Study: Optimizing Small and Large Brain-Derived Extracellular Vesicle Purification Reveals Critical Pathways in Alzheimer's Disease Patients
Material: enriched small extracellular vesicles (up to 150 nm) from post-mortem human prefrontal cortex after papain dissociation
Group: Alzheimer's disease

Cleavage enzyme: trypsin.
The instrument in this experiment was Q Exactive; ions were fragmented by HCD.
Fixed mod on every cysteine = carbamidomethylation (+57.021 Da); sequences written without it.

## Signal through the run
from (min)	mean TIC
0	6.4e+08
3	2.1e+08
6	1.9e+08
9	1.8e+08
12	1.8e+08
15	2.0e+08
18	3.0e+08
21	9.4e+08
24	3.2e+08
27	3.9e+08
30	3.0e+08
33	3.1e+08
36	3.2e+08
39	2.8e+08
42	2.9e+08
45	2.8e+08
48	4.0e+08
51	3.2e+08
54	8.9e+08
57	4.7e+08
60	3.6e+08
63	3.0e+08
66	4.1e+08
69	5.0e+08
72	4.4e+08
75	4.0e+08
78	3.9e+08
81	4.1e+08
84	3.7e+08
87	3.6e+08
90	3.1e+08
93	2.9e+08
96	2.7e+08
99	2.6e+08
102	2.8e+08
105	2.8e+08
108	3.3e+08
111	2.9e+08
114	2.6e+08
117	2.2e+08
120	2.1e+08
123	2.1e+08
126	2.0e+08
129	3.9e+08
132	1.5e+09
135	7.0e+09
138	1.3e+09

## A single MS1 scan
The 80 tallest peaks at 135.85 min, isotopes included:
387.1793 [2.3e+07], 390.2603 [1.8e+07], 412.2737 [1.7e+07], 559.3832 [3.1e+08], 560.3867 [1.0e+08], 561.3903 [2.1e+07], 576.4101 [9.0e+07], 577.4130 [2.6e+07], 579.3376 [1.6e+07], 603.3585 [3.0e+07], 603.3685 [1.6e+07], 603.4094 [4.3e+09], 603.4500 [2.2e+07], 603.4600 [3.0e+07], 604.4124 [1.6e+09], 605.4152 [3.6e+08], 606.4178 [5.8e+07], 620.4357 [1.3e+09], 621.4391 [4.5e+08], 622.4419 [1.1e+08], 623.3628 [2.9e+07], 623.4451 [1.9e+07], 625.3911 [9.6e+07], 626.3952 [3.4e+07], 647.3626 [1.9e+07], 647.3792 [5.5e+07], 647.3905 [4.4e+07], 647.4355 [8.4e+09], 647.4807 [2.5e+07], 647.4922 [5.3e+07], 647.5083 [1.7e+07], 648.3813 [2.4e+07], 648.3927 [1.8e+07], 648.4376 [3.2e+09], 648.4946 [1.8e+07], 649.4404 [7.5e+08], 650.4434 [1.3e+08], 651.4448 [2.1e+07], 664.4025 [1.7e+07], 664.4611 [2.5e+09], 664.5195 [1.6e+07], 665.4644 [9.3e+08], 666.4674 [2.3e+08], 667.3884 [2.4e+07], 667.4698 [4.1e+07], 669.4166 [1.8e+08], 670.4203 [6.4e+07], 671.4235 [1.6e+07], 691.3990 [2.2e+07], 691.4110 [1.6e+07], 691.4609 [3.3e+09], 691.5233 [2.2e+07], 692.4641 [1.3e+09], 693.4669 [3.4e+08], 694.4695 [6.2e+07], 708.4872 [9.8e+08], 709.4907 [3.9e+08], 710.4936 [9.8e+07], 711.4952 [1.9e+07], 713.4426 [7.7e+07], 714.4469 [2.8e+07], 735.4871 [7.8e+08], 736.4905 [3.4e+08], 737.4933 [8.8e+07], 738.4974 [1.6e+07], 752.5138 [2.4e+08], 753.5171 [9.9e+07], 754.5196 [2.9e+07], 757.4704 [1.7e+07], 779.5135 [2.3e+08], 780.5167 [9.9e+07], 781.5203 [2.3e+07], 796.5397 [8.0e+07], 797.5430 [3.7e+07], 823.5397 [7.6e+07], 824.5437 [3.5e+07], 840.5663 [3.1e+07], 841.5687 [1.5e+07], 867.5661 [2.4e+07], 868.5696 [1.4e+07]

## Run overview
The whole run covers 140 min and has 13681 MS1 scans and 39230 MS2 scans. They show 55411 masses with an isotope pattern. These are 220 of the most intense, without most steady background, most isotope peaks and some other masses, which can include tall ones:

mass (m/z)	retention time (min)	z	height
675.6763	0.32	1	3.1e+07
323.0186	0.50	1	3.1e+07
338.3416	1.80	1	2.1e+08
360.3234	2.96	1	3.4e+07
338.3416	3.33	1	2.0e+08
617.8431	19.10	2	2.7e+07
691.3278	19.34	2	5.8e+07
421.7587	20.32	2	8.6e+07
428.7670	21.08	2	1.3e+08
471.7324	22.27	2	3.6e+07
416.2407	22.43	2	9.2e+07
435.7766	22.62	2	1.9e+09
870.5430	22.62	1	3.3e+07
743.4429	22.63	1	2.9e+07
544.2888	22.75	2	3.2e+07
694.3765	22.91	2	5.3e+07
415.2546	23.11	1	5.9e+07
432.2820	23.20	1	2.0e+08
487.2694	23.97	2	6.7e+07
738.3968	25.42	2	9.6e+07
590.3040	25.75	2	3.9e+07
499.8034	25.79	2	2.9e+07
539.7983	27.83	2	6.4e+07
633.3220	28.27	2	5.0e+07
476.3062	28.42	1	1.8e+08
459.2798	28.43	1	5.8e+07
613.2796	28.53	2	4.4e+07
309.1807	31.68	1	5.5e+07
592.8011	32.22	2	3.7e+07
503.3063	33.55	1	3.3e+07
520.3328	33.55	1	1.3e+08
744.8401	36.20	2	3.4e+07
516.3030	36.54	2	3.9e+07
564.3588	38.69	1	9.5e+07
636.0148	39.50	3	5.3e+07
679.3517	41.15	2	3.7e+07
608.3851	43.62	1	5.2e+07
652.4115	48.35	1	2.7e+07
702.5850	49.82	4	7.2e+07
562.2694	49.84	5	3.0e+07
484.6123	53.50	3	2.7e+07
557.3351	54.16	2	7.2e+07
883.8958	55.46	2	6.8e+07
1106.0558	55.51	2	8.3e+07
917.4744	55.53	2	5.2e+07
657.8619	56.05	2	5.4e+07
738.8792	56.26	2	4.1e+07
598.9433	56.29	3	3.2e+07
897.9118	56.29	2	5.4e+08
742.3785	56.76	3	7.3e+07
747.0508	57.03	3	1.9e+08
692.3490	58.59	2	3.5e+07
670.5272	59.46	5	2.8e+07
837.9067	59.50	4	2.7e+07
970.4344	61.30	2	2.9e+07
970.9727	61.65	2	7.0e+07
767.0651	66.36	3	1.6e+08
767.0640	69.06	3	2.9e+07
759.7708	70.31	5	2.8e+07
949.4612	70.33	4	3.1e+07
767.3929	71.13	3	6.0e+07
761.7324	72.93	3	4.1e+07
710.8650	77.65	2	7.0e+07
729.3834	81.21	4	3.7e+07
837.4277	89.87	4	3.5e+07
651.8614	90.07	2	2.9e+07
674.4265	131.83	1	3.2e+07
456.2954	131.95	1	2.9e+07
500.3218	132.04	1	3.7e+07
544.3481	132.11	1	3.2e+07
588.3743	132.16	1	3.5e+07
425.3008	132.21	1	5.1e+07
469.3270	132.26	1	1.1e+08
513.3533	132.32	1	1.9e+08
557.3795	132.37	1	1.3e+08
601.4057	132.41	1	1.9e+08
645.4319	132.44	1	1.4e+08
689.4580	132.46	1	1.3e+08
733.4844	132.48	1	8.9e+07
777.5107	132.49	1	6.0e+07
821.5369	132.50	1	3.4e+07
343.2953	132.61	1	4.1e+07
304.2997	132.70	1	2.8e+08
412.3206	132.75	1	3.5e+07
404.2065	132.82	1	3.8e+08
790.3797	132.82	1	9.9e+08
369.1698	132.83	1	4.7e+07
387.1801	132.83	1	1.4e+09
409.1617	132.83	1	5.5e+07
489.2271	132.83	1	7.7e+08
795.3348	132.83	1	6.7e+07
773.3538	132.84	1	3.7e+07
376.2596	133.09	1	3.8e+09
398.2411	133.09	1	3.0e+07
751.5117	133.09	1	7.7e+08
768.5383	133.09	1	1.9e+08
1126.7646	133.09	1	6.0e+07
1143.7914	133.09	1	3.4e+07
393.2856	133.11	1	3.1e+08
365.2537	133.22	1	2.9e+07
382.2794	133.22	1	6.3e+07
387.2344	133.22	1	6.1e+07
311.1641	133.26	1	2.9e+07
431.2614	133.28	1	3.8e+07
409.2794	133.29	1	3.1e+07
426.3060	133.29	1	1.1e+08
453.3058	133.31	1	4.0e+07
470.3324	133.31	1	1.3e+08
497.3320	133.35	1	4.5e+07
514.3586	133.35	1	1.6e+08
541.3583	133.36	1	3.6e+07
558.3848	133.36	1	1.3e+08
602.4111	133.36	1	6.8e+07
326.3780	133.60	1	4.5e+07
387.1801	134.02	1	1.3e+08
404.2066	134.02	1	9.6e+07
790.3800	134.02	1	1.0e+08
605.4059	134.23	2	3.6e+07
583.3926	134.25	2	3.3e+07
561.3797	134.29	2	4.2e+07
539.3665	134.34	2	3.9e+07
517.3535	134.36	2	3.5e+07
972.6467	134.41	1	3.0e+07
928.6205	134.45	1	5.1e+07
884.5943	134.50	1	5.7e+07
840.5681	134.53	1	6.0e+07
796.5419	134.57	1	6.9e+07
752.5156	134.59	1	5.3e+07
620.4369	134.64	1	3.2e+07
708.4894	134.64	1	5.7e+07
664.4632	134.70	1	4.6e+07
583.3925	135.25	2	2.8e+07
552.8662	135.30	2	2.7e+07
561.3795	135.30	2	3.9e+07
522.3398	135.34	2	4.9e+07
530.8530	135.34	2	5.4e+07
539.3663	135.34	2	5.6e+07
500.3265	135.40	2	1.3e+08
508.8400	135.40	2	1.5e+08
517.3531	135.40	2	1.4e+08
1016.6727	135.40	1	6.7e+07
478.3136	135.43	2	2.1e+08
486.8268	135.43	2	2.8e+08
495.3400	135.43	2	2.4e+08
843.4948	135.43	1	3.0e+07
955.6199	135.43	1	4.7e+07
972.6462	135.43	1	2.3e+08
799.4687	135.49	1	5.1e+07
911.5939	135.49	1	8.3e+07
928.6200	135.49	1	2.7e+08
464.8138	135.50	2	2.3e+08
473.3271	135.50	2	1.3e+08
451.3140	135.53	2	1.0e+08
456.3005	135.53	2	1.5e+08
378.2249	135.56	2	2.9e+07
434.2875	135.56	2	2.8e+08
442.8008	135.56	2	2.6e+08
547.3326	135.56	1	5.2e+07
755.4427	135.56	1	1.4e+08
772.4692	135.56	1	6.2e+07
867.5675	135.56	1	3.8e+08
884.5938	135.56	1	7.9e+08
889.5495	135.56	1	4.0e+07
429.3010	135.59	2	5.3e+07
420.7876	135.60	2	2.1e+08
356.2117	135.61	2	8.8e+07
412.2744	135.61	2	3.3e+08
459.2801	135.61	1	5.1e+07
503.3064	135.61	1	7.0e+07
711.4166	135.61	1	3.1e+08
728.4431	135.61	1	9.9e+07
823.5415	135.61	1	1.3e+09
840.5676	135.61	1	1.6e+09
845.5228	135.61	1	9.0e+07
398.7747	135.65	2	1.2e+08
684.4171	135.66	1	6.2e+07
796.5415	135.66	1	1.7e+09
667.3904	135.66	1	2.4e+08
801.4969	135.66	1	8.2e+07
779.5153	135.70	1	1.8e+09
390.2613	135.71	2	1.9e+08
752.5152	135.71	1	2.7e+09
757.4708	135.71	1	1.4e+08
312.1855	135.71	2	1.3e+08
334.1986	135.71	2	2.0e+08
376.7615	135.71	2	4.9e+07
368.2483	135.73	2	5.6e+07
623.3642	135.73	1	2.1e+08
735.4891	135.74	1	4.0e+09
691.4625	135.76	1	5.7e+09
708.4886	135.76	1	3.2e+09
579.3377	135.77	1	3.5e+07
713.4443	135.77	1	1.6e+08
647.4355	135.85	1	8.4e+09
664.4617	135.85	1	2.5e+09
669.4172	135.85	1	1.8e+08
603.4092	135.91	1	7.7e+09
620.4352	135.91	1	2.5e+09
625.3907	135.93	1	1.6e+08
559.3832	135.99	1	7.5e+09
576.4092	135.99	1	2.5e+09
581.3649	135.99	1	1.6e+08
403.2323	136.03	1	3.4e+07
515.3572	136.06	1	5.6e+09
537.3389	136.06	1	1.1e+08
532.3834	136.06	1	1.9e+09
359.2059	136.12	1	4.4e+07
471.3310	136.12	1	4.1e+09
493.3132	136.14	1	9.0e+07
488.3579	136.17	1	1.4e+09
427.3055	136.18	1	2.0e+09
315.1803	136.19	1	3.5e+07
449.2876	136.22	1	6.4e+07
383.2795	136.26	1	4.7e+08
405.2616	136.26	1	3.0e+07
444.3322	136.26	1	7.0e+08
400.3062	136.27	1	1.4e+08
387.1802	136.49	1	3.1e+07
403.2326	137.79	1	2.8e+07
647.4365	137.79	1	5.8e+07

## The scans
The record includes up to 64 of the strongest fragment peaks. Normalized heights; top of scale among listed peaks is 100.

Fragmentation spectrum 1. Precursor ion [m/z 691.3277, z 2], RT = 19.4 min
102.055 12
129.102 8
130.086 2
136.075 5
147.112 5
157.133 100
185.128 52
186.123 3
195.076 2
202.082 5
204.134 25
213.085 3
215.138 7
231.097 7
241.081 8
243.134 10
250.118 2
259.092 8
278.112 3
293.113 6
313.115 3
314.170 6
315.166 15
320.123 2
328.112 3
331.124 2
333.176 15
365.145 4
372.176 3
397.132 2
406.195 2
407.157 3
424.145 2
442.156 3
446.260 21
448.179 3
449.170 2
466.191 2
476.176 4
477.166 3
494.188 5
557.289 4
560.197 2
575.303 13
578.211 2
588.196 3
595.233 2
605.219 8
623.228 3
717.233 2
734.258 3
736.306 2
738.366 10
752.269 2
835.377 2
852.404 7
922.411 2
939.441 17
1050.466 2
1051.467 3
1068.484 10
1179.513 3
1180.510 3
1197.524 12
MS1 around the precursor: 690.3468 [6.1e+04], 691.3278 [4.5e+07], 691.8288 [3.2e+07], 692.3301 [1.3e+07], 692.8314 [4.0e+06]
First choice: ALEESNYELEGK, probability 0.99
Protein: Keratin, type I cytoskeletal 10 (KRT10, P13645) (or a close relative), a common contaminant
Peak annotations:
102.055 12 imm E
129.102 8 y1-H2O
130.086 2 y1-NH3
136.075 5 imm Y
147.112 5 y1
157.133 100 a2
185.128 52 b2
186.123 3 y2-H2O
195.076 2 n/a
202.082 5 int SN
204.134 25 y2
213.085 3 n/a
215.138 7 int LE-CO
231.097 7 int EE-CO
241.081 8 int EE-H2O
243.134 10 int LE
250.118 2 int NY-CO
259.092 8 int EE
278.112 3 int NY
293.113 6 int YE
313.115 3 int ESN-H2O
314.170 6 b3
315.166 15 y3-H2O
320.123 2 n/a
328.112 3 n/a
331.124 2 int ESN
333.176 15 y3
365.145 4 int SNY
372.176 3 int LEE
397.132 2 n/a
406.195 2 int YEL
407.157 3 int NYE
424.145 2 n/a
442.156 3 n/a
446.260 21 y4
448.179 3 n/a
449.170 2 n/a
466.191 2 n/a
476.176 4 n/a
477.166 3 n/a
494.188 5 int ESNY
557.289 4 y5-H2O
560.197 2 n/a
575.303 13 y5
578.211 2 n/a
588.196 3 n/a
595.233 2 n/a
605.219 8 n/a
623.228 3 n/a
717.233 2 n/a
734.258 3 n/a
736.306 2 n/a
738.366 10 y6
752.269 2 n/a
835.377 2 y7-NH3
852.404 7 y7
922.411 2 y8-NH3
939.441 17 y8
1050.466 2 y9-H2O
1051.467 3 n/a
1068.484 10 y9
1179.513 3 y10-H2O
1180.510 3 y10-H2O 13C
1197.524 12 y10

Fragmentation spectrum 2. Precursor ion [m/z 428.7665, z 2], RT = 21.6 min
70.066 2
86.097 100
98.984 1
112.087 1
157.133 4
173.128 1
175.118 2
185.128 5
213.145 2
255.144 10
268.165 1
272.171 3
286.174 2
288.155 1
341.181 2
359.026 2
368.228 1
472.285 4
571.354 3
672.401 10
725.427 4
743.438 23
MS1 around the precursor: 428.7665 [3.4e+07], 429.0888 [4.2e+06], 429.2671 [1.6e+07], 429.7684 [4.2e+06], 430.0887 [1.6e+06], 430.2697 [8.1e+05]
First choice: VTIASLPR, probability 0.70
Protein: Inositol 1,4,5-triphosphate receptor associated 2 (IRAG2, Q12912), if the peptide is right
Peak annotations:
70.066 2 imm P
86.097 100 imm L/I
98.984 1 n/a
112.087 1 imm R-NH3
157.133 4 int IA-CO
173.128 1 a2
175.118 2 y1
185.128 5 int IA
213.145 2 n/a
255.144 10 y2-NH3
268.165 1 int TIA-H2O
272.171 3 y2
286.174 2 int TIA
288.155 1 n/a
341.181 2 n/a
359.026 2 n/a
368.228 1 y3-NH3
472.285 4 b5
571.354 3 n/a
672.401 10 n/a
725.427 4 n/a
743.438 23 n/a

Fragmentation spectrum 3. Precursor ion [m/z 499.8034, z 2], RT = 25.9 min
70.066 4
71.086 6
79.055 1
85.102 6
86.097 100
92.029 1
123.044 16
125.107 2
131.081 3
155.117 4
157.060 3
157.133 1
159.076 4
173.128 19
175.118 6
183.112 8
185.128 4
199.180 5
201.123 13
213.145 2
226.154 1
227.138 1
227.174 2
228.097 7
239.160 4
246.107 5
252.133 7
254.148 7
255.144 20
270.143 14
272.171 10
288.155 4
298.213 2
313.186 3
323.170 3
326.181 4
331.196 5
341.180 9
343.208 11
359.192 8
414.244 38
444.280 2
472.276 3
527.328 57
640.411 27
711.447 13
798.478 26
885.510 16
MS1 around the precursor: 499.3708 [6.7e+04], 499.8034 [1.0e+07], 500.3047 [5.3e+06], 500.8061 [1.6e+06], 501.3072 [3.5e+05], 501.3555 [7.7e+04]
First choice: LSSAIIAAPR, probability 0.99
Protein: Neurocan core protein (NCAN, O14594)
Peak annotations:
70.066 4 imm P
71.086 6 n/a
79.055 1 n/a
85.102 6 n/a
86.097 100 imm L/I
92.029 1 n/a
123.044 16 n/a
125.107 2 n/a
131.081 3 int SA-CO
155.117 4 n/a
157.060 3 n/a
157.133 1 int AI-CO
159.076 4 int SA
173.128 19 a2
175.118 6 y1
183.112 8 b2-H2O
185.128 4 int AI
199.180 5 int II-CO
201.123 13 b2
213.145 2 n/a
226.154 1 n/a
227.138 1 n/a
227.174 2 int II
228.097 7 int SSA-H2O
239.160 4 n/a
246.107 5 int SSA
252.133 7 n/a
254.148 7 n/a
255.144 20 y2-NH3
270.143 14 b3-H2O
272.171 10 y2
288.155 4 b3
298.213 2 int AII
313.186 3 n/a
323.170 3 n/a
326.181 4 y3-NH3
331.196 5 a4
341.180 9 b4-H2O
343.208 11 y3
359.192 8 b4
414.244 38 y4
444.280 2 a5
472.276 3 b5
527.328 57 y5
640.411 27 y6
711.447 13 y7
798.478 26 y8
885.510 16 y9

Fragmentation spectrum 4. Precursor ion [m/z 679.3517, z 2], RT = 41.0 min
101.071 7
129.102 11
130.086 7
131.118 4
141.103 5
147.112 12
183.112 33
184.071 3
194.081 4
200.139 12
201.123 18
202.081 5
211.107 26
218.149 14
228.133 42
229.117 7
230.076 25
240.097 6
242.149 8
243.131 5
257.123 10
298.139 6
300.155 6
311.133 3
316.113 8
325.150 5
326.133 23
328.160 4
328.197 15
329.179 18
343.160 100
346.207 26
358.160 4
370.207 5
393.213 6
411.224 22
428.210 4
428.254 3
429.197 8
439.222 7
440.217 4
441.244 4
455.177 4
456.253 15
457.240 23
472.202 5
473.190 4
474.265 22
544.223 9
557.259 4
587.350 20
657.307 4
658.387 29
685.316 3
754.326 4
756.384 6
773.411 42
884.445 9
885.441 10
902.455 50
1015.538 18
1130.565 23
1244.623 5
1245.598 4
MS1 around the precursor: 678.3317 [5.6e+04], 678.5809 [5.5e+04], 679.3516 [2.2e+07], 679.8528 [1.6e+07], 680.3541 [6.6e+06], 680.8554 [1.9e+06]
First choice: LNDLEDALQQAK, probability 0.99
Protein: Keratin, type II cytoskeletal 1 (KRT1, P04264) (or a close relative), a common contaminant
Peak annotations:
101.071 7 imm Q
129.102 11 y1-H2O
130.086 7 y1-NH3
131.118 4 n/a
141.103 5 n/a
147.112 12 y1
183.112 33 n/a
184.071 3 n/a
194.081 4 n/a
200.139 12 a2
201.123 18 y2-NH3
202.081 5 int ND-CO
211.107 26 b2-NH3
218.149 14 y2
228.133 42 b2
229.117 7 int DL
230.076 25 int ND
240.097 6 n/a
242.149 8 int LQ
243.131 5 int LE
257.123 10 int QQ
298.139 6 n/a
300.155 6 int DAL
311.133 3 n/a
316.113 8 int EDA
325.150 5 b3-H2O
326.133 23 b3-NH3
328.160 4 int QQA
328.197 15 y3-H2O
329.179 18 y3-NH3
343.160 100 b3
346.207 26 y3
358.160 4 int DLE
370.207 5 int LQQ
393.213 6 n/a
411.224 22 n/a
428.210 4 int DALQ
428.254 3 n/a
429.197 8 int LEDA
439.222 7 b4-NH3
440.217 4 n/a
441.244 4 int ALQQ
455.177 4 n/a
456.253 15 y4-H2O
457.240 23 y4-NH3
472.202 5 int NDLE
473.190 4 int DLED
474.265 22 y4
544.223 9 n/a
557.259 4 n/a
587.350 20 y5
657.307 4 n/a
658.387 29 y6
685.316 3 n/a
754.326 4 b7-NH3
756.384 6 y7-NH3
773.411 42 y7
884.445 9 n/a
885.441 10 n/a
902.455 50 y8
1015.538 18 y9
1130.565 23 y10
1244.623 5 n/a
1245.598 4 n/a

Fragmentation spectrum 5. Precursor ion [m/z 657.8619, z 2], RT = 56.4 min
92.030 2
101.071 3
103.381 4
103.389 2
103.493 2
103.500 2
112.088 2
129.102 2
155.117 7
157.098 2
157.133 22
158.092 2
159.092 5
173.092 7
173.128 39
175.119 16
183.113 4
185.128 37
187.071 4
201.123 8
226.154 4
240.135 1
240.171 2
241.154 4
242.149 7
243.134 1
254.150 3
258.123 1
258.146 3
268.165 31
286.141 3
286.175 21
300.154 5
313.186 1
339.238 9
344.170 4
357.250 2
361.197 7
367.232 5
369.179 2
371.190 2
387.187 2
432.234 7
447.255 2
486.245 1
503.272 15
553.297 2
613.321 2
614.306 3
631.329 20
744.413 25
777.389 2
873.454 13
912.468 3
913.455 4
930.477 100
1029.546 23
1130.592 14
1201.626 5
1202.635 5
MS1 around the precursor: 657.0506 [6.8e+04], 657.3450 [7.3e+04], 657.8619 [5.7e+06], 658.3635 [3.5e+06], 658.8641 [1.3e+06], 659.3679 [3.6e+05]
First choice: LATVGELQAAWR, probability 0.99
Protein: Versican core protein (VCAN, P13611)
Peak annotations:
92.030 2 n/a
101.071 3 imm Q
103.381 4 n/a
103.389 2 n/a
103.493 2 n/a
103.500 2 n/a
112.088 2 imm R-NH3
129.102 2 int VG-CO
155.117 7 n/a
157.098 2 int VG
157.133 22 a2
158.092 2 y1-NH3
159.092 5 imm W
173.092 7 int AT
173.128 39 int TV-CO
175.119 16 y1
183.113 4 int TV-H2O
185.128 37 b2
187.071 4 int GE
201.123 8 int TV
226.154 4 n/a
240.135 1 int TVG-H2O
240.171 2 n/a
241.154 4 n/a
242.149 7 int LQ
243.134 1 int EL
254.150 3 n/a
258.123 1 int AW
258.146 3 int TVG
268.165 31 b3-H2O
286.141 3 int VGE
286.175 21 b3
300.154 5 int GEL
313.186 1 int LQA
339.238 9 n/a
344.170 4 y2-NH3
357.250 2 n/a
361.197 7 y2
367.232 5 b4-H2O
369.179 2 n/a
371.190 2 int ELQ
387.187 2 int TVGE
432.234 7 y3
447.255 2 n/a
486.245 1 y4-NH3
503.272 15 y4
553.297 2 b6-H2O
613.321 2 n/a
614.306 3 y5-NH3
631.329 20 y5
744.413 25 y6
777.389 2 n/a
873.454 13 y7
912.468 3 y8-H2O
913.455 4 y8-NH3
930.477 100 y8
1029.546 23 y9
1130.592 14 y10
1201.626 5 y11
1202.635 5 y11 13C

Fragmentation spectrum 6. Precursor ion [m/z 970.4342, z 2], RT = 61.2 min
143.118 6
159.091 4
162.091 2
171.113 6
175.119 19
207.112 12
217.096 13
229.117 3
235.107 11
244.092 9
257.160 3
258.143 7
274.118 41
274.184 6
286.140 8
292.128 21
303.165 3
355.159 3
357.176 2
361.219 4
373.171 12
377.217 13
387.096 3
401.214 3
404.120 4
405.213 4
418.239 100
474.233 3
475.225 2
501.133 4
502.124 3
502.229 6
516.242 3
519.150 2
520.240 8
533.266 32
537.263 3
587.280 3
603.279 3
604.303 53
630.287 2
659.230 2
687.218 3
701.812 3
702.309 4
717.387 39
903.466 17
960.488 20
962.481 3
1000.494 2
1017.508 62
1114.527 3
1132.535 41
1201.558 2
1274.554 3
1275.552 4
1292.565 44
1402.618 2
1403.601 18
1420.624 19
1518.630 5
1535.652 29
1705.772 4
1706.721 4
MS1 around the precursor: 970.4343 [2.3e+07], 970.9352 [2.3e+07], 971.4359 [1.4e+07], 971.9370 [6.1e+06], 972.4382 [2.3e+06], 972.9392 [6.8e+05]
First choice: FSGLDQCDGGWLADGSVR, probability 0.99
Protein: Hyaluronan and proteoglycan link protein 2 (HAPLN2, Q9GZV7)
Peak annotations:
143.118 6 int GL-CO
159.091 4 imm W
162.091 2 n/a
171.113 6 int GL
175.119 19 y1
207.112 12 a2
217.096 13 b2-H2O
229.117 3 int LD
235.107 11 b2
244.092 9 int DQ
257.160 3 y2-NH3
258.143 7 int SGL
274.118 41 b3-H2O
274.184 6 y2
286.140 8 int GLD
292.128 21 b3
303.165 3 n/a
355.159 3 n/a
357.176 2 int LDQ
361.219 4 y3
373.171 12 int SGLD
377.217 13 a4
387.096 3 n/a
401.214 3 y4-NH3
404.120 4 int DQC
405.213 4 b4
418.239 100 y4
474.233 3 n/a
475.225 2 n/a
501.133 4 n/a
502.124 3 n/a
502.229 6 b5-H2O
516.242 3 y5-NH3
519.150 2 int DQCD
520.240 8 b5
533.266 32 y5
537.263 3 n/a
587.280 3 y6-NH3
603.279 3 n/a
604.303 53 y6
630.287 2 b6-H2O
659.230 2 n/a
687.218 3 n/a
701.812 3 y13-H2O++
702.309 4 y13-NH3++
717.387 39 y7
903.466 17 y8
960.488 20 y9
962.481 3 n/a
1000.494 2 n/a
1017.508 62 y10
1114.527 3 y11-H2O
1132.535 41 y11
1201.558 2 n/a
1274.554 3 y12-H2O
1275.552 4 y12-H2O 13C
1292.565 44 y12
1402.618 2 y13-H2O
1403.601 18 y13-NH3
1420.624 19 y13
1518.630 5 y14-NH3
1535.652 29 y14
1705.772 4 n/a
1706.721 4 n/a

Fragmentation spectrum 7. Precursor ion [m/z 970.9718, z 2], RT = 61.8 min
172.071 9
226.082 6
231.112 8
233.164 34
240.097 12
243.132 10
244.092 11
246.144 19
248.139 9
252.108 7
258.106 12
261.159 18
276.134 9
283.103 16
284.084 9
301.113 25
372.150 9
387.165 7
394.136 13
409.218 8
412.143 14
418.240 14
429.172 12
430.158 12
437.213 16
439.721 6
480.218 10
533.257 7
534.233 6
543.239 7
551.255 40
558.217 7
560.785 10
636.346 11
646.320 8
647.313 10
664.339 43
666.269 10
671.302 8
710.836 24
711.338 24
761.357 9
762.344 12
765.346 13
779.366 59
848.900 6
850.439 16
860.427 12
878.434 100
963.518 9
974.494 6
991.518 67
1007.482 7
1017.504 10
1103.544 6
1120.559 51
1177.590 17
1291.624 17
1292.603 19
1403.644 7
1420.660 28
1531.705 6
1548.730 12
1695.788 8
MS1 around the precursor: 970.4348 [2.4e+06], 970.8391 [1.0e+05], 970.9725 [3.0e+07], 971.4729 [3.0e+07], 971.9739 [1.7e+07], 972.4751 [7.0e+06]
First choice: LGEHNIDVLEGNEQFIN, probability 0.99
Protein: Trypsin (P00761, Sus scrofa), a common contaminant
Peak annotations:
172.071 9 int GN
226.082 6 int NE-H2O
231.112 8 n/a
233.164 34 int FI-CO
240.097 12 int EQ-H2O
243.132 10 int LE
244.092 11 int NE
246.144 19 y2
248.139 9 int QF-CO
252.108 7 int HN
258.106 12 int EQ
261.159 18 int FI
276.134 9 int QF
283.103 16 int EGN-H2O
284.084 9 n/a
301.113 25 int EGN
372.150 9 int NEQ
387.165 7 n/a
394.136 13 n/a
409.218 8 a4
412.143 14 n/a
418.240 14 n/a
429.172 12 int GNEQ
430.158 12 int EGNE
437.213 16 b4
439.721 6 b8++
480.218 10 int HNID
533.257 7 n/a
534.233 6 b5-NH3
543.239 7 n/a
551.255 40 b5
558.217 7 n/a
560.785 10 b10++
636.346 11 a6
646.320 8 b12++
647.313 10 b6-NH3
664.339 43 b6
666.269 10 n/a
671.302 8 n/a
710.836 24 b13++
711.338 24 b13++ 13C
761.357 9 b7-H2O
762.344 12 b7-NH3
765.346 13 n/a
779.366 59 b7
848.900 6 n/a
850.439 16 a8
860.427 12 b8-H2O
878.434 100 b8
963.518 9 a9
974.494 6 b9-NH3
991.518 67 b9
1007.482 7 n/a
1017.504 10 n/a
1103.544 6 n/a
1120.559 51 b10
1177.590 17 b11
1291.624 17 b12
1292.603 19 n/a
1403.644 7 b13-NH3
1420.660 28 b13
1531.705 6 b14-NH3
1548.730 12 b14
1695.788 8 b15

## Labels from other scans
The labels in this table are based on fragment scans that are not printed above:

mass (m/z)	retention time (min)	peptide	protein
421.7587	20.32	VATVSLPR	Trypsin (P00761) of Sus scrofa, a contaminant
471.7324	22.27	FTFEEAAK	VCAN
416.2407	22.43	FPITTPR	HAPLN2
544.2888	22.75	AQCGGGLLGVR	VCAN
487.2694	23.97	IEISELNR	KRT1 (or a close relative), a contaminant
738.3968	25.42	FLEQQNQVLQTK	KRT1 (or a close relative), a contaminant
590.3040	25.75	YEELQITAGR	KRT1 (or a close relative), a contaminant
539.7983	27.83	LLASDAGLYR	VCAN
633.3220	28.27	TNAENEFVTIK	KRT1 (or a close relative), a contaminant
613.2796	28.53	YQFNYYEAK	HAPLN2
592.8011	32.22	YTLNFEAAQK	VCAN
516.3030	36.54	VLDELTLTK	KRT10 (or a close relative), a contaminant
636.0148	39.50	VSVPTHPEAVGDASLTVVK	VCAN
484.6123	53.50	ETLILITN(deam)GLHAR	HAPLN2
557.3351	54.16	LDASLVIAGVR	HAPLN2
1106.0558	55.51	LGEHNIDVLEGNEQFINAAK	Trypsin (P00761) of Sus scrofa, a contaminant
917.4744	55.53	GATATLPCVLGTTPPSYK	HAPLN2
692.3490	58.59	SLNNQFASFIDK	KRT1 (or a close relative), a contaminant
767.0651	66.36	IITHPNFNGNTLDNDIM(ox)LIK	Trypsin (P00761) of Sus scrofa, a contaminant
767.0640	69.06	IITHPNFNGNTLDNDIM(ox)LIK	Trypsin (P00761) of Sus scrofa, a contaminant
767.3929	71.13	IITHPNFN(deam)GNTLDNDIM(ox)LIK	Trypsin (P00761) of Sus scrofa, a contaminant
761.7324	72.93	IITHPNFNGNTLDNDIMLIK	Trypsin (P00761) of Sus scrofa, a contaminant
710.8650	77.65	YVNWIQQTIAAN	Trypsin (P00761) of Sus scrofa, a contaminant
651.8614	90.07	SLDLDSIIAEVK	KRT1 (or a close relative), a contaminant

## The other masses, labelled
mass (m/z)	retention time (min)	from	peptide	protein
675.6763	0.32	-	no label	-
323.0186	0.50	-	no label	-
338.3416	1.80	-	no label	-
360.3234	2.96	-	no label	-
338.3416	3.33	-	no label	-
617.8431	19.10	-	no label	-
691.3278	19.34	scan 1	ALEESNYELEGK	KRT10 (or a close relative), a contaminant
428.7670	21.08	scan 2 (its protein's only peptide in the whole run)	VTIASLPR (uncertain)	IRAG2, if the peptide is right (rests on one peptide)
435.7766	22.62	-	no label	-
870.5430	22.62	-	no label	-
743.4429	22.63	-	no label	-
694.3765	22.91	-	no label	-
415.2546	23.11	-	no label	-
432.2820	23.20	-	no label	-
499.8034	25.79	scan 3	LSSAIIAAPR	NCAN
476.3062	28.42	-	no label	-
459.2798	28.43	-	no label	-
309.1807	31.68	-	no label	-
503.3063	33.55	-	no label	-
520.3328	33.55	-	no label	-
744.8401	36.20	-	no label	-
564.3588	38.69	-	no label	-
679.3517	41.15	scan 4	LNDLEDALQQAK	KRT1 (or a close relative), a contaminant
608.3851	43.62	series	likely an ethoxylated polymer, in a series 44.026 Da apart in neutral mass	-
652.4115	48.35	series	likely an ethoxylated polymer, in a series 44.026 Da apart in neutral mass	-
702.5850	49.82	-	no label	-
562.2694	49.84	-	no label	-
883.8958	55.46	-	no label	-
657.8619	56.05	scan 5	LATVGELQAAWR	VCAN
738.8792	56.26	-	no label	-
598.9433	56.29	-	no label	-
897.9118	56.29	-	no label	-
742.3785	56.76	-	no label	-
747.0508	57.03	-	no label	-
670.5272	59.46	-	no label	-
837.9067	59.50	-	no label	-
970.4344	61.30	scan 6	FSGLDQCDGGWLADGSVR	HAPLN2
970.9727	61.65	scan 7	LGEHNIDVLEGNEQFIN	Trypsin (P00761) of Sus scrofa, a contaminant
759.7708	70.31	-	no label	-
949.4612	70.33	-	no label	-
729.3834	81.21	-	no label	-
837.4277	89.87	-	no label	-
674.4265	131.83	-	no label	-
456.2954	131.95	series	likely an ethoxylated polymer, in a series 44.026 Da apart in neutral mass	-
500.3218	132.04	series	likely an ethoxylated polymer, in a series 44.026 Da apart in neutral mass	-
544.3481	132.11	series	likely an ethoxylated polymer, in a series 44.026 Da apart in neutral mass	-
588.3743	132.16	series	likely an ethoxylated polymer, in a series 44.026 Da apart in neutral mass	-
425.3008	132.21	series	likely an ethoxylated polymer, in a series 44.026 Da apart in neutral mass	-
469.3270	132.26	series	likely an ethoxylated polymer, in a series 44.026 Da apart in neutral mass	-
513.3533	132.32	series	likely an ethoxylated polymer, in a series 44.026 Da apart in neutral mass	-
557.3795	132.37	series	likely an ethoxylated polymer, in a series 44.026 Da apart in neutral mass	-
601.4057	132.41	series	likely an ethoxylated polymer, in a series 44.026 Da apart in neutral mass	-
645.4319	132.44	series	likely an ethoxylated polymer, in a series 44.026 Da apart in neutral mass	-
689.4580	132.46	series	likely an ethoxylated polymer, in a series 44.026 Da apart in neutral mass	-
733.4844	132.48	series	likely an ethoxylated polymer, in a series 44.026 Da apart in neutral mass	-
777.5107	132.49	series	likely an ethoxylated polymer, in a series 44.026 Da apart in neutral mass	-
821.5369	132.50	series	likely an ethoxylated polymer, in a series 44.026 Da apart in neutral mass	-
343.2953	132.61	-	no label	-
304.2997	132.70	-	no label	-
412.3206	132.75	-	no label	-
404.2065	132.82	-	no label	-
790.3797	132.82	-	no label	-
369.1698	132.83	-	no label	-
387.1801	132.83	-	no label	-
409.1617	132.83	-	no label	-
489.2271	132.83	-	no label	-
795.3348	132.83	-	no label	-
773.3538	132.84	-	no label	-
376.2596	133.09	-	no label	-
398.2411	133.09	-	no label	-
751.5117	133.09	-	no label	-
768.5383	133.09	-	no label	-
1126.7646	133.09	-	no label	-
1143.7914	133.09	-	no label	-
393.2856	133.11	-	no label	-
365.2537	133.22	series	likely an ethoxylated polymer, in a series 44.026 Da apart in neutral mass	-
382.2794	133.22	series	likely an ethoxylated polymer, in a series 44.026 Da apart in neutral mass	-
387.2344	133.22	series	likely an ethoxylated polymer, in a series 44.026 Da apart in neutral mass	-
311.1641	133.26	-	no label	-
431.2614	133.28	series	likely an ethoxylated polymer, in a series 44.026 Da apart in neutral mass	-
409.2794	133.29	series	likely an ethoxylated polymer, in a series 44.026 Da apart in neutral mass	-
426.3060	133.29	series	likely an ethoxylated polymer, in a series 44.026 Da apart in neutral mass	-
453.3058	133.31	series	likely an ethoxylated polymer, in a series 44.026 Da apart in neutral mass	-
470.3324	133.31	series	likely an ethoxylated polymer, in a series 44.026 Da apart in neutral mass	-
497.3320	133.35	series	likely an ethoxylated polymer, in a series 44.026 Da apart in neutral mass	-
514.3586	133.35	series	likely an ethoxylated polymer, in a series 44.026 Da apart in neutral mass	-
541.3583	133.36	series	likely an ethoxylated polymer, in a series 44.026 Da apart in neutral mass	-
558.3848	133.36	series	likely an ethoxylated polymer, in a series 44.026 Da apart in neutral mass	-
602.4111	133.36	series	likely an ethoxylated polymer, in a series 44.026 Da apart in neutral mass	-
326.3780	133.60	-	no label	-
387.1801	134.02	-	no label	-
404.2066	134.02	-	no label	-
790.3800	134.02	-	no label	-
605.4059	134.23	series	likely an ethoxylated polymer, in a series 44.026 Da apart in neutral mass	-
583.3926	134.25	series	likely an ethoxylated polymer, in a series 44.026 Da apart in neutral mass	-
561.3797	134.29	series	likely an ethoxylated polymer, in a series 44.026 Da apart in neutral mass	-
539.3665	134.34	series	likely an ethoxylated polymer, in a series 44.026 Da apart in neutral mass	-
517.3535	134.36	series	likely an ethoxylated polymer, in a series 44.026 Da apart in neutral mass	-
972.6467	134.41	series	likely an ethoxylated polymer, in a series 44.026 Da apart in neutral mass	-
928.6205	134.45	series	likely an ethoxylated polymer, in a series 44.026 Da apart in neutral mass	-
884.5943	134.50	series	likely an ethoxylated polymer, in a series 44.026 Da apart in neutral mass	-
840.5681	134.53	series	likely an ethoxylated polymer, in a series 44.026 Da apart in neutral mass	-
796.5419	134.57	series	likely an ethoxylated polymer, in a series 44.026 Da apart in neutral mass	-
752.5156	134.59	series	likely an ethoxylated polymer, in a series 44.026 Da apart in neutral mass	-
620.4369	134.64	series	likely an ethoxylated polymer, in a series 44.026 Da apart in neutral mass	-
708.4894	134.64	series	likely an ethoxylated polymer, in a series 44.026 Da apart in neutral mass	-
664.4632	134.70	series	likely an ethoxylated polymer, in a series 44.026 Da apart in neutral mass	-
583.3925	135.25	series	likely an ethoxylated polymer, in a series 44.026 Da apart in neutral mass	-
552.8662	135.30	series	likely an ethoxylated polymer, in a series 44.026 Da apart in neutral mass	-
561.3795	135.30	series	likely an ethoxylated polymer, in a series 44.026 Da apart in neutral mass	-
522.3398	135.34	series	likely an ethoxylated polymer, in a series 44.026 Da apart in neutral mass	-
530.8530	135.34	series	likely an ethoxylated polymer, in a series 44.026 Da apart in neutral mass	-
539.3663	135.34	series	likely an ethoxylated polymer, in a series 44.026 Da apart in neutral mass	-
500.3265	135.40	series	likely an ethoxylated polymer, in a series 44.026 Da apart in neutral mass	-
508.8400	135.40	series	likely an ethoxylated polymer, in a series 44.026 Da apart in neutral mass	-
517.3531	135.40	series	likely an ethoxylated polymer, in a series 44.026 Da apart in neutral mass	-
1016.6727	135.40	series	likely an ethoxylated polymer, in a series 44.026 Da apart in neutral mass	-
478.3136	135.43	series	likely an ethoxylated polymer, in a series 44.026 Da apart in neutral mass	-
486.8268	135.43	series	likely an ethoxylated polymer, in a series 44.026 Da apart in neutral mass	-
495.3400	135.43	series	likely an ethoxylated polymer, in a series 44.026 Da apart in neutral mass	-
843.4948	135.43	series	likely an ethoxylated polymer, in a series 44.026 Da apart in neutral mass	-
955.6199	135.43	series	likely an ethoxylated polymer, in a series 44.026 Da apart in neutral mass	-
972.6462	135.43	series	likely an ethoxylated polymer, in a series 44.026 Da apart in neutral mass	-
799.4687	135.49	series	likely an ethoxylated polymer, in a series 44.026 Da apart in neutral mass	-
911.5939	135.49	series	likely an ethoxylated polymer, in a series 44.026 Da apart in neutral mass	-
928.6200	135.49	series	likely an ethoxylated polymer, in a series 44.026 Da apart in neutral mass	-
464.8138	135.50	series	likely an ethoxylated polymer, in a series 44.026 Da apart in neutral mass	-
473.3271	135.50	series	likely an ethoxylated polymer, in a series 44.026 Da apart in neutral mass	-
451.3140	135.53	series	likely an ethoxylated polymer, in a series 44.026 Da apart in neutral mass	-
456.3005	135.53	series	likely an ethoxylated polymer, in a series 44.026 Da apart in neutral mass	-
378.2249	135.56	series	likely an ethoxylated polymer, in a series 44.026 Da apart in neutral mass	-
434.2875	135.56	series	likely an ethoxylated polymer, in a series 44.026 Da apart in neutral mass	-
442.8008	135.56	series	likely an ethoxylated polymer, in a series 44.026 Da apart in neutral mass	-
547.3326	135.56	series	likely an ethoxylated polymer, in a series 44.026 Da apart in neutral mass	-
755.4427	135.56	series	likely an ethoxylated polymer, in a series 44.026 Da apart in neutral mass	-
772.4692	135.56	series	likely an ethoxylated polymer, in a series 44.026 Da apart in neutral mass	-
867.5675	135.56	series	likely an ethoxylated polymer, in a series 44.026 Da apart in neutral mass	-
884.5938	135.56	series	likely an ethoxylated polymer, in a series 44.026 Da apart in neutral mass	-
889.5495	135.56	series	likely an ethoxylated polymer, in a series 44.026 Da apart in neutral mass	-
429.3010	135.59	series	likely an ethoxylated polymer, in a series 44.026 Da apart in neutral mass	-
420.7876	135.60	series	likely an ethoxylated polymer, in a series 44.026 Da apart in neutral mass	-
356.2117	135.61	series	likely an ethoxylated polymer, in a series 44.026 Da apart in neutral mass	-
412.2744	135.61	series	likely an ethoxylated polymer, in a series 44.026 Da apart in neutral mass	-
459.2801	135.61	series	likely an ethoxylated polymer, in a series 44.026 Da apart in neutral mass	-
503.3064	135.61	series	likely an ethoxylated polymer, in a series 44.026 Da apart in neutral mass	-
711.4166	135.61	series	likely an ethoxylated polymer, in a series 44.026 Da apart in neutral mass	-
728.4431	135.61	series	likely an ethoxylated polymer, in a series 44.026 Da apart in neutral mass	-
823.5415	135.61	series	likely an ethoxylated polymer, in a series 44.026 Da apart in neutral mass	-
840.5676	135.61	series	likely an ethoxylated polymer, in a series 44.026 Da apart in neutral mass	-
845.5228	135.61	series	likely an ethoxylated polymer, in a series 44.026 Da apart in neutral mass	-
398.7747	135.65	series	likely an ethoxylated polymer, in a series 44.026 Da apart in neutral mass	-
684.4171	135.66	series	likely an ethoxylated polymer, in a series 44.026 Da apart in neutral mass	-
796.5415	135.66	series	likely an ethoxylated polymer, in a series 44.026 Da apart in neutral mass	-
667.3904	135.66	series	likely an ethoxylated polymer, in a series 44.026 Da apart in neutral mass	-
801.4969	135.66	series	likely an ethoxylated polymer, in a series 44.026 Da apart in neutral mass	-
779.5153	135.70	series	likely an ethoxylated polymer, in a series 44.026 Da apart in neutral mass	-
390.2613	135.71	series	likely an ethoxylated polymer, in a series 44.026 Da apart in neutral mass	-
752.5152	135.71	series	likely an ethoxylated polymer, in a series 44.026 Da apart in neutral mass	-
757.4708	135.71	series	likely an ethoxylated polymer, in a series 44.026 Da apart in neutral mass	-
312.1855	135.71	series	likely an ethoxylated polymer, in a series 44.026 Da apart in neutral mass	-
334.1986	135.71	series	likely an ethoxylated polymer, in a series 44.026 Da apart in neutral mass	-
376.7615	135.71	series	likely an ethoxylated polymer, in a series 44.026 Da apart in neutral mass	-
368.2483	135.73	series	likely an ethoxylated polymer, in a series 44.026 Da apart in neutral mass	-
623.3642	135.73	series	likely an ethoxylated polymer, in a series 44.026 Da apart in neutral mass	-
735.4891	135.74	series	likely an ethoxylated polymer, in a series 44.026 Da apart in neutral mass	-
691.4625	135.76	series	likely an ethoxylated polymer, in a series 44.026 Da apart in neutral mass	-
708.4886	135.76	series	likely an ethoxylated polymer, in a series 44.026 Da apart in neutral mass	-
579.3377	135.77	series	likely an ethoxylated polymer, in a series 44.026 Da apart in neutral mass	-
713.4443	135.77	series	likely an ethoxylated polymer, in a series 44.026 Da apart in neutral mass	-
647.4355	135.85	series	likely an ethoxylated polymer, in a series 44.026 Da apart in neutral mass	-
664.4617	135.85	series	likely an ethoxylated polymer, in a series 44.026 Da apart in neutral mass	-
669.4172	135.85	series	likely an ethoxylated polymer, in a series 44.026 Da apart in neutral mass	-
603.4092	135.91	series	likely an ethoxylated polymer, in a series 44.026 Da apart in neutral mass	-
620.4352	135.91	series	likely an ethoxylated polymer, in a series 44.026 Da apart in neutral mass	-
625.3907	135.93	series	likely an ethoxylated polymer, in a series 44.026 Da apart in neutral mass	-
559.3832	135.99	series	likely an ethoxylated polymer, in a series 44.026 Da apart in neutral mass	-
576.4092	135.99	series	likely an ethoxylated polymer, in a series 44.026 Da apart in neutral mass	-
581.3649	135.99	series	likely an ethoxylated polymer, in a series 44.026 Da apart in neutral mass	-
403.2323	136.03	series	likely an ethoxylated polymer, in a series 44.026 Da apart in neutral mass	-
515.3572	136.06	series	likely an ethoxylated polymer, in a series 44.026 Da apart in neutral mass	-
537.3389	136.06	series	likely an ethoxylated polymer, in a series 44.026 Da apart in neutral mass	-
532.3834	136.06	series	likely an ethoxylated polymer, in a series 44.026 Da apart in neutral mass	-
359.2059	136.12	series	likely an ethoxylated polymer, in a series 44.026 Da apart in neutral mass	-
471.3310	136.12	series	likely an ethoxylated polymer, in a series 44.026 Da apart in neutral mass	-
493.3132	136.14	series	likely an ethoxylated polymer, in a series 44.026 Da apart in neutral mass	-
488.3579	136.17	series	likely an ethoxylated polymer, in a series 44.026 Da apart in neutral mass	-
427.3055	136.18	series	likely an ethoxylated polymer, in a series 44.026 Da apart in neutral mass	-
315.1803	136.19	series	likely an ethoxylated polymer, in a series 44.026 Da apart in neutral mass	-
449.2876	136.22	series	likely an ethoxylated polymer, in a series 44.026 Da apart in neutral mass	-
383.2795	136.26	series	likely an ethoxylated polymer, in a series 44.026 Da apart in neutral mass	-
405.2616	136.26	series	likely an ethoxylated polymer, in a series 44.026 Da apart in neutral mass	-
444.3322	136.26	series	likely an ethoxylated polymer, in a series 44.026 Da apart in neutral mass	-
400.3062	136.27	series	likely an ethoxylated polymer, in a series 44.026 Da apart in neutral mass	-
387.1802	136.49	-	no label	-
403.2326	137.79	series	likely an ethoxylated polymer, in a series 44.026 Da apart in neutral mass	-
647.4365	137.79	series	likely an ethoxylated polymer, in a series 44.026 Da apart in neutral mass	-

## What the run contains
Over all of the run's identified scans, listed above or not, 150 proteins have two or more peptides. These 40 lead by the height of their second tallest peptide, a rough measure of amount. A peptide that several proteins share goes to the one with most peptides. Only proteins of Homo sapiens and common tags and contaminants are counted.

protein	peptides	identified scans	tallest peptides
Trypsin (P00761, Sus scrofa), a common contaminant	27	271	5.8e+08 1.6e+08 8.6e+07
Hyaluronan and proteoglycan link protein 2 (HAPLN2, Q9GZV7)	23	160	9.2e+07 7.2e+07 5.2e+07
Keratin, type II cytoskeletal 1 (KRT1, P04264), a common contaminant	25	236	9.6e+07 6.7e+07 5.0e+07
Versican core protein (VCAN, P13611)	16	105	6.4e+07 5.4e+07 5.3e+07
Keratin, type I cytoskeletal 10 (KRT10, P13645), a common contaminant	28	135	5.8e+07 4.3e+07 3.9e+07
Neuronal membrane glycoprotein M6-a (GPM6A, P51674)	5	20	2.3e+07 2.1e+07 5.4e+06
Albumin (ALB, P02768)	32	121	1.9e+07 1.8e+07 1.8e+07
Keratin, type I cytoskeletal 9 (KRT9, P35527), a common contaminant	19	85	1.6e+07 1.5e+07 1.3e+07
Keratin, type II cytoskeletal 2 epidermal (KRT2, P35908), a common contaminant	23	95	1.6e+07 1.4e+07 1.4e+07
Neurocan core protein (NCAN, O14594)	19	59	2.9e+07 1.3e+07 1.3e+07
Hyaluronan and proteoglycan link protein 1 (HAPLN1, P10915)	16	59	1.3e+07 1.2e+07 1.0e+07
Guanine nucleotide-binding protein G(o) subunit alpha (GNAO1, P09471)	13	42	1.1e+07 9.6e+06 6.7e+06
Thy-1 membrane glycoprotein (THY1, P04216)	4	14	5.6e+06 5.4e+06 4.3e+06
Myelin proteolipid protein (PLP1, P60201)	4	18	6.7e+06 4.3e+06 3.1e+06
Glyceraldehyde-3-phosphate dehydrogenase (GAPDH, P04406)	8	16	4.2e+06 4.1e+06 2.0e+06
Hemoglobin subunit beta (HBB, P68871)	9	21	5.0e+06 3.7e+06 3.5e+06
Annexin A5 (ANXA5, P08758)	14	36	4.6e+06 3.2e+06 3.2e+06
Keratin, type II cytoskeletal 5 (KRT5, P13647), a common contaminant	11	21	3.2e+06 3.1e+06 2.5e+06
Aggrecan core protein (ACAN, P16112)	9	17	3.1e+06 3.0e+06 1.1e+06
Albumin (ALB, P02769, Bos taurus), a common contaminant	19	43	3.2e+06 2.9e+06 2.3e+06
Histone H4 (H4C1, P62805)	4	9	3.5e+06 2.9e+06 2.5e+06
Sodium/potassium-transporting ATPase subunit alpha-2 (ATP1A2, P50993)	16	34	3.4e+06 2.8e+06 2.8e+06
Sodium/potassium-transporting ATPase subunit beta-1 (ATP1B1, P05026)	5	15	3.4e+06 2.8e+06 1.6e+06
Actin, cytoplasmic 2 (ACTG1, P63261)	11	20	6.0e+06 2.5e+06 1.4e+06
Brain acid soluble protein 1 (BASP1, P80723)	2	3	6.3e+06 2.4e+06
Immunoglobulin gamma-1 heavy chain (P0DOX5) (or a close relative)	8	18	2.6e+06 2.2e+06 1.6e+06
Annexin A6 (ANXA6, P08133)	20	40	2.2e+06 2.0e+06 1.7e+06
CD81 antigen (CD81, P60033)	3	9	2.9e+06 1.9e+06 8.0e+05
CD59 glycoprotein (CD59, P13987)	3	5	5.6e+06 1.9e+06 9.5e+05
Dihydropyrimidinase-related protein 2 (DPYSL2, Q16555)	16	23	1.9e+06 1.8e+06 1.3e+06
Sodium/potassium-transporting ATPase subunit alpha-3 (ATP1A3, P13637)	12	16	5.6e+06 1.8e+06 1.4e+06
Sodium/potassium-transporting ATPase subunit alpha-1 (ATP1A1, P05023)	11	18	2.1e+06 1.7e+06 1.1e+06
Hemoglobin subunit alpha (HBA1, P69905)	5	17	4.6e+06 1.6e+06 1.5e+06
Keratin, type I cytoskeletal 16 (KRT16, P08779), a common contaminant	6	11	3.3e+06 1.6e+06 1.2e+06
Dermcidin (DCD, P81605), a common contaminant	3	3	1.9e+06 1.6e+06 1.0e+06
Pyruvate kinase PKM (PKM, P14618)	16	21	1.5e+06 1.5e+06 1.5e+06
Guanine nucleotide-binding protein G(I)/G(S)/G(T) subunit beta-1 (GNB1, P62873)	8	16	3.8e+06 1.5e+06 1.4e+06
Keratin, type I cytoskeletal 14 (KRT14, P02533), a common contaminant	6	13	3.0e+06 1.4e+06 1.3e+06
Myelin basic protein (MBP, P02686)	2	6	1.5e+06 1.2e+06
Excitatory amino acid transporter 1 (SLC1A3, P43003)	2	5	1.2e+06 1.2e+06